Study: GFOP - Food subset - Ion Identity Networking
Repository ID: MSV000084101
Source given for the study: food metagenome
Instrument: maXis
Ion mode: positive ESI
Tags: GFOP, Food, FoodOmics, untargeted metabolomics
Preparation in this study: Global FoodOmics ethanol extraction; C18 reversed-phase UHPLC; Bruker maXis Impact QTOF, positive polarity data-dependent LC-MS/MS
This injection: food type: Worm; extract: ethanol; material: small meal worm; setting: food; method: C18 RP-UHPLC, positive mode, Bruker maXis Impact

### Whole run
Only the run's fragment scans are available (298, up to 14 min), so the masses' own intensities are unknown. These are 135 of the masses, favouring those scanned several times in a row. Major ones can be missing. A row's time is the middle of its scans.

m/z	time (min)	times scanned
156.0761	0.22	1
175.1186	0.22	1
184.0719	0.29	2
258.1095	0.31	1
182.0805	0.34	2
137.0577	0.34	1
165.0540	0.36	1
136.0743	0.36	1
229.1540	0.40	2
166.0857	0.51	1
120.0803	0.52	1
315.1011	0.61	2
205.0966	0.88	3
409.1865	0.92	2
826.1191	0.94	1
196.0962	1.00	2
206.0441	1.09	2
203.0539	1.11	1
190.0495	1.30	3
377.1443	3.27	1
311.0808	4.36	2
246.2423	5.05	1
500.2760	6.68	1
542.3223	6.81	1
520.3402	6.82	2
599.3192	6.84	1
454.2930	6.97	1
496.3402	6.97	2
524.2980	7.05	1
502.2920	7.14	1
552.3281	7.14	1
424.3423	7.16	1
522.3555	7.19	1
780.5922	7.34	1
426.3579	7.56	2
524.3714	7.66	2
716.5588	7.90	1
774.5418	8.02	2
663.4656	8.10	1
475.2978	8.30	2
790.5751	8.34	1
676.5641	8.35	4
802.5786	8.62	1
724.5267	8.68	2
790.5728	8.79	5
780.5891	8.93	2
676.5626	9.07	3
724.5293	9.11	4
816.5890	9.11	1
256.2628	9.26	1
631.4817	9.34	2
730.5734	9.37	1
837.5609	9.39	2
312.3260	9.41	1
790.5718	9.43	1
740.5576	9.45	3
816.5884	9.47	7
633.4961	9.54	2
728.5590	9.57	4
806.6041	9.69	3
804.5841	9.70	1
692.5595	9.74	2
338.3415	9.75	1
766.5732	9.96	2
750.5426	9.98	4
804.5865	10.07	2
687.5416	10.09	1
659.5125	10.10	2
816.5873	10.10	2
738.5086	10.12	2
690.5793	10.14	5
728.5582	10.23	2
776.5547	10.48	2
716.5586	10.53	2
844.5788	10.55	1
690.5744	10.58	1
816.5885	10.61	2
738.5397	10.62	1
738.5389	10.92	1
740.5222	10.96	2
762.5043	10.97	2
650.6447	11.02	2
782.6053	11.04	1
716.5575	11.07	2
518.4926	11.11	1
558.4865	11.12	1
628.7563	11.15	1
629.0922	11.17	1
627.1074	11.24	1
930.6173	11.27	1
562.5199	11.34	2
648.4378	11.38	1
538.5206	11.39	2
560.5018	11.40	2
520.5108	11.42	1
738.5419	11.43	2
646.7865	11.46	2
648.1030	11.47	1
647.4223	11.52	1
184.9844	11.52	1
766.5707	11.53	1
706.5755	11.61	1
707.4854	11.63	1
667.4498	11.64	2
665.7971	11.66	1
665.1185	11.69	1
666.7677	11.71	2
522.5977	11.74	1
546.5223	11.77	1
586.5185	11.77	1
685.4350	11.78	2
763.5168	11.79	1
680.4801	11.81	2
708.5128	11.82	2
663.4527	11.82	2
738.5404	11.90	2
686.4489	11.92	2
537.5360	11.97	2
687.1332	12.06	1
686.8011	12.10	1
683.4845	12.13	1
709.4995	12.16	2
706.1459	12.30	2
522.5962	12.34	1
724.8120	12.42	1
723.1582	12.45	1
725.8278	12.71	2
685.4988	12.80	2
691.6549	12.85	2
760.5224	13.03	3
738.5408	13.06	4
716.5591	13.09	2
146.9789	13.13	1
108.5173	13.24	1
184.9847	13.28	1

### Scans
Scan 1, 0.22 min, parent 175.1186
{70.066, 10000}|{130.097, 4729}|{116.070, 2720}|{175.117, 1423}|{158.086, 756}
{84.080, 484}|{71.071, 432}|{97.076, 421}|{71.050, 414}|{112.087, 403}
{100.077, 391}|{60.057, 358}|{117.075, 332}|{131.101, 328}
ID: [M+H]+ of C6H14N4O2, probably Arginine, NC(N)=NCCCC(N)C(=O)O. Likely class: Carboxylic acids and derivatives.
Possible structures for C6H14N4O2 [M+H]+ (probability):
  Arginine, NC(N)=NCCCC(N)C(=O)O, p=0.84
  not listed, p=0.16
Annotated peaks:
  70.066 C4H8N+ loss of C2H7N3O2
  71.050 C4H7O+ loss of C2H8N4O
  84.080 C5H10N+ loss of CH5N3O2
  97.076 C5H9N2+ loss of CH6N2O2
  112.087 C5H10N3+ loss of CH5NO2
  116.070 C5H10NO2+ (*CCCC(N)C(=O)O)
  130.097 C5H12N3O+ loss of CH3NO
  175.117 precursor

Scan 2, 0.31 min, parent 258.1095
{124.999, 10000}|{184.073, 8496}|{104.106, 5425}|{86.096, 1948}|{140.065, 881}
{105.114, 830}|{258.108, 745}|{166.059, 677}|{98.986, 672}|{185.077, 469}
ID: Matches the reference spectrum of Glycero-3-phosphocholine. Formula C8H20NO6P, ion [M+H]+, structure C[N+](C)(C)CCOP(=O)([O-])OCC(O)CO. Compound class: Lipids and lipid-like molecules / Glycerophospholipids.
Annotated peaks:
  86.096 C5H12N+ loss of C3H9O6P
  104.106 C5H14NO+ choline
  124.999 C2H6O4P+ loss of C6H15NO2
  258.108 precursor

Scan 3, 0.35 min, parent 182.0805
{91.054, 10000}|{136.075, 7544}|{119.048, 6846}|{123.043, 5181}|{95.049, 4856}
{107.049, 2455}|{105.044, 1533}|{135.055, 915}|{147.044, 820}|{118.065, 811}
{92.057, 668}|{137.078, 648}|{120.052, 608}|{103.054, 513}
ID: [M+H]+, C9H11NO3, NC(Cc1ccc(O)cc1)C(=O)O, Tyrosine [level 2]. Belongs to Organic acids and derivatives / Carboxylic acids and derivatives.
Annotated peaks:
  91.054 C7H7+ benzyl/tropylium
  95.049 C6H7O+ (*c1ccc(O)cc1)
  103.054 C8H7+ loss of CH5NO3
  107.049 C7H7O+ hydroxybenzyl
  118.065 C8H8N+ loss of CH2O2 + H2O
  119.048 C8H7O+ loss of CH5NO2
  123.043 C7H7O2+ loss of C2H5NO
  136.075 C8H10NO+ tyrosine immonium
  147.044 C9H7O2+ loss of H2O + NH3

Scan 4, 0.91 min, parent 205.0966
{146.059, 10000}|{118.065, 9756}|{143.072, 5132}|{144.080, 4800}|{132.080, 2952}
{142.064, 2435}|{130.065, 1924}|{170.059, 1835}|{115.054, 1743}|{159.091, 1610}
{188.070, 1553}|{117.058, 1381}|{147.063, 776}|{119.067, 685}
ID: Level 2: Tryptophan | C11H12N2O2 | [M+H]+ | NC(Cc1c[nH]c2ccccc12)C(=O)O. Class: Organoheterocyclic compounds > Indoles and derivatives.
Annotated peaks:
  115.054 C9H7+ loss of C2H6N2O2
  117.058 C8H7N+•
  118.065 C8H8N+ (*c1c[nH]c2ccccc12)
  130.065 C9H8N+ indolylmethyl (quinolinium)
  132.080 C9H10N+ (*Cc1c[nH]c2ccccc12)
  142.064 C10H8N+ loss of CH5NO2
  143.072 C10H9N+•
  144.080 C10H10N+ loss of CH3NO2
  146.059 C9H8NO+ loss of C2H5NO
  159.091 C10H11N2+ tryptophan immonium
  170.059 C11H8NO+ loss of H2O + NH3
  188.070 C11H10NO2+ loss of NH3

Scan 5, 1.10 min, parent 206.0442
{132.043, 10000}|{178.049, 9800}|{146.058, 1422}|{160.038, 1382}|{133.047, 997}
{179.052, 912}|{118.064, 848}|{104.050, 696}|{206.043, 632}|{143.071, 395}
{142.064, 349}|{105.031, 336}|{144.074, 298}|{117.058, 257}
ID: Level 2: xanthurenic acid | C10H7NO4 | [M+H]+ | O=C(O)c1cc(=O)c2cccc(O)c2[nH]1. Class: Quinolines and derivatives.
Annotated peaks:
  104.050 C7H6N+ loss of C3H2O4
  132.043 C8H6NO+ loss of C2H2O3
  160.038 C9H6NO2+ loss of CH2O2
  178.049 C9H8NO3+ loss of CO
  206.043 precursor

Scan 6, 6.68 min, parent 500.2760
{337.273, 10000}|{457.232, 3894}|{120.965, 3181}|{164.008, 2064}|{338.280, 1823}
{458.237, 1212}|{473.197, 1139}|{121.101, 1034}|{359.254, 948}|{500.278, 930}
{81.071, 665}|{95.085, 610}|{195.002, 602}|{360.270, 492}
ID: Lipid LPE 18:2 (C23H44NO7P, [M+Na]+); chains and positions are not fixed.
Annotated peaks:
  81.071 C6H9+
  95.085 C7H11+
  121.101 C9H13+
  164.008 C2H8NNaO4P+
  195.002 C3H9NaO6P+
  359.254 C21H36NaO3+ loss of C2H8NO4P
  457.232 C21H39NaO7P+ loss of C2H5N
  500.278 precursor

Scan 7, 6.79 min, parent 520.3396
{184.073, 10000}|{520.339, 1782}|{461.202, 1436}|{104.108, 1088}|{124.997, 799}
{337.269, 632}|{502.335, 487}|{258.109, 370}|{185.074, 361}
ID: [M+H]+ of LPC 18:2, C26H50NO7P (rule-based lipid annotation). The chain is known only by its carbons and double bonds.
Annotated peaks:
  104.108 C5H14NO+
  520.339 precursor

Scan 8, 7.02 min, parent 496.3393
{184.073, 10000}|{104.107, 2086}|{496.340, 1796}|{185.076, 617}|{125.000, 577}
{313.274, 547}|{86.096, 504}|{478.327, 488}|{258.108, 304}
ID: Level 3: LPC 16:0 | C24H50NO7P | [M+H]+.
Annotated peaks:
  86.096 C5H12N+
  104.107 C5H14NO+
  125.000 C2H6O4P+
  313.274 C19H37O3+ loss of C5H14NO4P
  478.327 C24H49NO6P+ loss of H2O
  496.340 precursor

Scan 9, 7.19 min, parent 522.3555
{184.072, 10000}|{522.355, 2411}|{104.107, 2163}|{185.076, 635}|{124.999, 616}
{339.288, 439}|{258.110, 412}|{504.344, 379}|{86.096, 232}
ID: lysophosphatidylcholine; LPC 18:1; C26H52NO7P; [M+H]+. Double-bond position and branching are not determined.
Annotated peaks:
  104.107 C5H14NO+
  124.999 C2H6O4P+
  339.288 C21H39O3+ loss of C5H14NO4P
  522.355 precursor

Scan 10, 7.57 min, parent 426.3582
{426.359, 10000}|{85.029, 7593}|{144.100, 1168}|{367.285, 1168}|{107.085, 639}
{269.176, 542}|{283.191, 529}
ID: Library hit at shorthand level: CAR 18:1 | C25H47NO4 | [M+H]+. Compound class: acylcarnitine.
Annotated peaks:
  85.029 C4H5O2+
  144.100 C7H14NO2+
  269.176 C15H25O4+ loss of C10H23N
  283.191 C16H27O4+ loss of C9H21N
  367.285 C22H39O4+ loss of C3H9N
  426.359 precursor

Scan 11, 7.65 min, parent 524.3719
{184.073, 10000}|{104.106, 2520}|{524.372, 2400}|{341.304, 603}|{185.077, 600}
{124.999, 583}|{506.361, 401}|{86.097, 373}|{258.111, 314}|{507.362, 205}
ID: LPC 18:0, C26H54NO7P, [M+H]+; lysophosphatidylcholine by its class-specific fragments.
Annotated peaks:
  104.106 C5H14NO+
  124.999 C2H6O4P+
  341.304 C21H41O3+ loss of C5H14NO4P
  506.361 C26H53NO6P+ loss of H2O
  524.372 precursor

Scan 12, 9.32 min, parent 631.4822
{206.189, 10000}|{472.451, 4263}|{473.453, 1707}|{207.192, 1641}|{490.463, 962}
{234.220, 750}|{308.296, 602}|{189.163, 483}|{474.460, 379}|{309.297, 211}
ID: Likely the lipid PE-Cer 32:2;O2 (C34H67N2O6P, [M+H]+).
Annotated peaks:
  189.163 C14H21+
  206.189 C14H24N+
  234.220 C16H28N+
  308.296 C20H38NO+
  472.451 C32H58NO+
  490.463 C32H60NO2+ loss of C2H8NO4P

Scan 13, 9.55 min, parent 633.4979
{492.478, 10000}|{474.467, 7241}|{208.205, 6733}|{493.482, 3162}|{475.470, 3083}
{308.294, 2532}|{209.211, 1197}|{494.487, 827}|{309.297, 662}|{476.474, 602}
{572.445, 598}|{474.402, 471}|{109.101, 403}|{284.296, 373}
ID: Likely the lipid PE-Cer 32:1;O2 (C34H69N2O6P, [M+H]+).
Annotated peaks:
  109.101 C8H13+
  208.205 C14H26N+
  308.294 C20H38NO+
  474.467 C32H60NO+
  492.478 C32H62NO2+ loss of C2H8NO4P
  572.445 C32H63NO5P+ loss of C2H7NO

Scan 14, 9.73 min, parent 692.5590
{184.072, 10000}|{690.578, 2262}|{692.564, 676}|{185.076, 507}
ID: ether phosphatidylcholine; PC O-30:0; C38H78NO7P; [M+H]+. Only the total of carbons and double bonds is known.

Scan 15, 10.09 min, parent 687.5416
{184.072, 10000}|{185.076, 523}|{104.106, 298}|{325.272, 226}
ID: sphingomyelin; SM 33:2;O2; C38H75N2O6P; [M+H]+.

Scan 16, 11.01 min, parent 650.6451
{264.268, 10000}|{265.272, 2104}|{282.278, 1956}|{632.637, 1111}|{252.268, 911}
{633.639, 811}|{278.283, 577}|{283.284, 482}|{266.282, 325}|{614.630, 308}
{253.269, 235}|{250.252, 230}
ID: [M+H]+ of Cer 18:1;O2/24:0, C42H83NO3 (rule-based lipid annotation). Double-bond positions are not determined.
Annotated peaks:
  252.268 C17H34N+
  264.268 C18H34N+
  278.283 C19H36N+
  282.278 C18H36NO+
  632.637 C42H82NO2+ loss of H2O

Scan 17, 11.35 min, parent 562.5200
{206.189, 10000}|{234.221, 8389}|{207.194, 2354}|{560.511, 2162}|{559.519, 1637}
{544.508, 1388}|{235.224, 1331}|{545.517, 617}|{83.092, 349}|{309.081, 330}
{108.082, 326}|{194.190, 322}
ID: Tentatively the lipid Cer 36:3;O2 (C36H67NO3, [M+H]+).
Annotated peaks:
  206.189 C14H24N+
  234.221 C16H28N+
  544.508 C36H66NO2+ loss of H2O

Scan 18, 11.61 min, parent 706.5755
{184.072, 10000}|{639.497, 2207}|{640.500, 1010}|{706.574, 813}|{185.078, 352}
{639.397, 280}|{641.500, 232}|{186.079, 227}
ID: [M+H]+ of PC O-31:0, C39H80NO7P (rule-based lipid annotation).

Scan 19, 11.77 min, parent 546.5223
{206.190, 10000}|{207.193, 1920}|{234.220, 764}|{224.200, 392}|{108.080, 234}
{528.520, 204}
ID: Likely the lipid Cer 36:2;O2 (C36H69NO3, [M+H-H2O]+).
Annotated peaks:
  206.190 C14H24N+
  234.220 C16H28N+

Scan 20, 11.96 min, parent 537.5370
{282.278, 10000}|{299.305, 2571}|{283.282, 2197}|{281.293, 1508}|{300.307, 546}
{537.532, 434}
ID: Tentatively N-[2-(hexadecanoylamino)ethyl]hexadecanamide, CCCCCCCCCCCCCCCC(=O)NCCNC(=O)CCCCCCCCCCCCCCC or a related isomer (C34H68N2O2, [M+H]+). Likely class: Fatty Acyls.
Annotated peaks:
  281.293 C18H37N2+
  282.278 C18H36NO+
  299.305 C18H39N2O+
  537.532 precursor

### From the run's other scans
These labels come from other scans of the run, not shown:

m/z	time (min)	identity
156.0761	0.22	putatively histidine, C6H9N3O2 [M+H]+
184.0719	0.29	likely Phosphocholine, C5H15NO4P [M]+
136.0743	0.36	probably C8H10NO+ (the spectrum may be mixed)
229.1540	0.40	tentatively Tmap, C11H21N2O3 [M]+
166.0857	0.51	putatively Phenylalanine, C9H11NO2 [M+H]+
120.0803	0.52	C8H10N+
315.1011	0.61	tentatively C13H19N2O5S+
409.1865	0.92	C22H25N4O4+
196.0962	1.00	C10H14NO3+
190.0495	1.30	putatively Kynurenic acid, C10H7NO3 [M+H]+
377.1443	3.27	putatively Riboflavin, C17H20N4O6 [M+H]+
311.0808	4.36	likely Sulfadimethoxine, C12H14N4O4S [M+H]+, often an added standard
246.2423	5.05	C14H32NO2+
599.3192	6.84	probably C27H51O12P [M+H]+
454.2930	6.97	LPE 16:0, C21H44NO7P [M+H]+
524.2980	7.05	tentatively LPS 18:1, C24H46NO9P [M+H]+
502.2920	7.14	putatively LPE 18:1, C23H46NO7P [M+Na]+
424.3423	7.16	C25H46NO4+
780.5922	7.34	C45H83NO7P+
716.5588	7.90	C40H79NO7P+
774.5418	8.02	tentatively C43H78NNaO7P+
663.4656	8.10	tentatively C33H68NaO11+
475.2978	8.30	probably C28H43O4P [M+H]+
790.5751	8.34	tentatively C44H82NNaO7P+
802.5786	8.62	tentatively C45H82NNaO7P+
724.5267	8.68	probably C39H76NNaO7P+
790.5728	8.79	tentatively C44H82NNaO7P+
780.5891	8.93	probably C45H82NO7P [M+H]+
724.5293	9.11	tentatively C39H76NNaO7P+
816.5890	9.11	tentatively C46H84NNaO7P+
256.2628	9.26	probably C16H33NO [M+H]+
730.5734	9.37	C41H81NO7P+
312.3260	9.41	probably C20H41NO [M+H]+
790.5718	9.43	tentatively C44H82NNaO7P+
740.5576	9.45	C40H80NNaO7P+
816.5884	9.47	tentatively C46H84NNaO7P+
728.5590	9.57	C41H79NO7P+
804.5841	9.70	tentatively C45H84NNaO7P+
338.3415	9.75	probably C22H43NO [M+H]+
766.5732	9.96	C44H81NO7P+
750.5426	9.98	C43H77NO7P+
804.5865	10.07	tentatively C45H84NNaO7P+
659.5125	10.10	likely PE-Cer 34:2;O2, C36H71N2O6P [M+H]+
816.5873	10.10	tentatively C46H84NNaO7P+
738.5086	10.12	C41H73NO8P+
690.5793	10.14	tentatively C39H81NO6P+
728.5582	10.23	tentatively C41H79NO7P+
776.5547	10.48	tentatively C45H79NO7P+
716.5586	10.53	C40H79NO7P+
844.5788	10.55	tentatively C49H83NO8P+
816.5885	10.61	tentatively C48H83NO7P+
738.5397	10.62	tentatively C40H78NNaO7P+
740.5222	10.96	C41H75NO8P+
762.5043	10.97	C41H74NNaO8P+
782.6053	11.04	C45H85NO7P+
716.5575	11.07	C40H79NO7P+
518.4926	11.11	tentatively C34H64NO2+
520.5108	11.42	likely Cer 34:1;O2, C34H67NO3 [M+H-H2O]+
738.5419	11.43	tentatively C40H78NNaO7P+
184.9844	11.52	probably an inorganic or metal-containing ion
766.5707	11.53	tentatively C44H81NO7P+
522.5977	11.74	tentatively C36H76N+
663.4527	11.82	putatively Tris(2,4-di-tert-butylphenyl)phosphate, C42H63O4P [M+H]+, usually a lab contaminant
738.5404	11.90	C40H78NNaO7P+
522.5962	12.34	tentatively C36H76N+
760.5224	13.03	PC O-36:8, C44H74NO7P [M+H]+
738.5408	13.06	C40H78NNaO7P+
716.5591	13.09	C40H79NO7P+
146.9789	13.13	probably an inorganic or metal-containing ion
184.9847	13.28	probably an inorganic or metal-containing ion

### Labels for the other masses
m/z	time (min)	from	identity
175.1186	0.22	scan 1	likely Arginine, C6H14N4O2 [M+H]+
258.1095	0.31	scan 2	putatively Glycero-3-phosphocholine, C8H20NO6P [M+H]+
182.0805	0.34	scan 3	putatively Tyrosine, C9H11NO3 [M+H]+
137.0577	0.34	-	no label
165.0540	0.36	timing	probably [M+H-NH3]+ of the molecule that gives 182.0805 (putatively Tyrosine)
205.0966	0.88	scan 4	putatively Tryptophan, C11H12N2O2 [M+H]+
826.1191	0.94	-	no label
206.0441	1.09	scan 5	putatively xanthurenic acid, C10H7NO4 [M+H]+
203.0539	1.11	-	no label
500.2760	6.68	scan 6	LPE 18:2, C23H44NO7P [M+Na]+
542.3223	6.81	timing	probably [M+Na]+ of the molecule that gives 520.3402 (LPC 18:2)
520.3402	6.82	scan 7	LPC 18:2, C26H50NO7P [M+H]+
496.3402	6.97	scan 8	LPC 16:0, C24H50NO7P [M+H]+
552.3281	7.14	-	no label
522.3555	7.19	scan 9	LPC 18:1, C26H52NO7P [M+H]+
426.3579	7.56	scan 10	putatively CAR 18:1, C25H47NO4 [M+H]+
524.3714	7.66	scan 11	LPC 18:0, C26H54NO7P [M+H]+
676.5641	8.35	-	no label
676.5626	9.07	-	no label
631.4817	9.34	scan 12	likely PE-Cer 32:2;O2, C34H67N2O6P [M+H]+
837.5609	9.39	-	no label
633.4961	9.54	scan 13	likely PE-Cer 32:1;O2, C34H69N2O6P [M+H]+
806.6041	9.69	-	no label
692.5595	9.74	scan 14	PC O-30:0, C38H78NO7P [M+H]+
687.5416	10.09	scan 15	SM 33:2;O2, C38H75N2O6P [M+H]+
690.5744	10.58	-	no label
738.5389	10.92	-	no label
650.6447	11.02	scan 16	Cer 18:1;O2/24:0, C42H83NO3 [M+H]+
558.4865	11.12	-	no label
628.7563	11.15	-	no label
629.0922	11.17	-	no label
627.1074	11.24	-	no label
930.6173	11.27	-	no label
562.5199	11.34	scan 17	tentatively Cer 36:3;O2, C36H67NO3 [M+H]+
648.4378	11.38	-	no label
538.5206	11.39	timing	probably [M+H]+ of the molecule that gives 520.5108 (likely Cer 34:1;O2)
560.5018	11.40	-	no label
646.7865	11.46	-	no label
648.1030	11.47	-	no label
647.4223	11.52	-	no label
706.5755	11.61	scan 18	PC O-31:0, C39H80NO7P [M+H]+
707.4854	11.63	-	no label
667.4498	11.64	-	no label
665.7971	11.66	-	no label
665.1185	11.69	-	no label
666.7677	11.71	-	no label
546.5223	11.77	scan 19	likely Cer 36:2;O2, C36H69NO3 [M+H-H2O]+
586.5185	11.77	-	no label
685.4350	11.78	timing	probably [M+Na]+ of the molecule that gives 663.4527 (putatively Tris(2,4-di-tert-butylphenyl)phosphate), usually a lab contaminant
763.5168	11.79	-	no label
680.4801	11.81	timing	probably [M+NH4]+ of the molecule that gives 663.4527 (putatively Tris(2,4-di-tert-butylphenyl)phosphate), usually a lab contaminant
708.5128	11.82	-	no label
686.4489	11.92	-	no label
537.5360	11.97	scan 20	tentatively N-[2-(hexadecanoylamino)ethyl]hexadecanamide or an isomer, C34H68N2O2 [M+H]+, usually a lab contaminant
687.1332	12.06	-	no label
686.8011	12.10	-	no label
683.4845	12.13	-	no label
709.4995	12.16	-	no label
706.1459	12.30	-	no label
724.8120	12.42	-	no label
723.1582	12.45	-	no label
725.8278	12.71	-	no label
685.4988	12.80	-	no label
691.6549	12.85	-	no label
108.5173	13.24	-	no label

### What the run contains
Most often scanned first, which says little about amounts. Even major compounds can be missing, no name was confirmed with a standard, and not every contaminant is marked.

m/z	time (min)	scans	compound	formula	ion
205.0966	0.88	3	putatively Tryptophan	C11H12N2O2	[M+H]+
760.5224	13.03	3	PC O-36:8	C44H74NO7P	[M+H]+
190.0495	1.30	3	putatively Kynurenic acid	C10H7NO3	[M+H]+
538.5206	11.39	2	likely Cer 34:1;O2	C34H67NO3	probably [M+H]+
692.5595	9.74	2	PC O-30:0	C38H78NO7P	[M+H]+
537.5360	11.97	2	tentatively N-[2-(hexadecanoylamino)ethyl]hexadecanamide or an isomer, usually a lab contaminant	C34H68N2O2	[M+H]+
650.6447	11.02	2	Cer 18:1;O2/24:0	C42H83NO3	[M+H]+
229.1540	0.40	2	tentatively Tmap	C11H21N2O3	[M]+
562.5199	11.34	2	tentatively Cer 36:3;O2	C36H67NO3	[M+H]+
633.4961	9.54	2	likely PE-Cer 32:1;O2	C34H69N2O6P	[M+H]+
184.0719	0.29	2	likely Phosphocholine	C5H15NO4P	[M]+
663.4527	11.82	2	putatively Tris(2,4-di-tert-butylphenyl)phosphate, usually a lab contaminant	C42H63O4P	[M+H]+
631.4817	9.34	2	likely PE-Cer 32:2;O2	C34H67N2O6P	[M+H]+
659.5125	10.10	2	likely PE-Cer 34:2;O2	C36H71N2O6P	[M+H]+
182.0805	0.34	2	putatively Tyrosine	C9H11NO3	[M+H]+
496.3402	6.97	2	LPC 16:0	C24H50NO7P	[M+H]+
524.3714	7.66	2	LPC 18:0	C26H54NO7P	[M+H]+
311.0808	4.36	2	likely Sulfadimethoxine, often an added standard	C12H14N4O4S	[M+H]+
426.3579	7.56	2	putatively CAR 18:1	C25H47NO4	[M+H]+
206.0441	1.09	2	putatively xanthurenic acid	C10H7NO4	[M+H]+
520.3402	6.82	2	LPC 18:2	C26H50NO7P	[M+H]+
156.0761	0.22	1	putatively histidine	C6H9N3O2	[M+H]+
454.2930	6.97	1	LPE 16:0	C21H44NO7P	[M+H]+
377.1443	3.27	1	putatively Riboflavin	C17H20N4O6	[M+H]+
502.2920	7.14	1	putatively LPE 18:1	C23H46NO7P	[M+Na]+
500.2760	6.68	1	LPE 18:2	C23H44NO7P	[M+Na]+
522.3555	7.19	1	LPC 18:1	C26H52NO7P	[M+H]+
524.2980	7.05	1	tentatively LPS 18:1	C24H46NO9P	[M+H]+
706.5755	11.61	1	PC O-31:0	C39H80NO7P	[M+H]+
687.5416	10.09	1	SM 33:2;O2	C38H75N2O6P	[M+H]+
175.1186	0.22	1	likely Arginine	C6H14N4O2	[M+H]+
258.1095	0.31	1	putatively Glycero-3-phosphocholine	C8H20NO6P	[M+H]+
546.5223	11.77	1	likely Cer 36:2;O2	C36H69NO3	[M+H-H2O]+
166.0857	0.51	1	putatively Phenylalanine	C9H11NO2	[M+H]+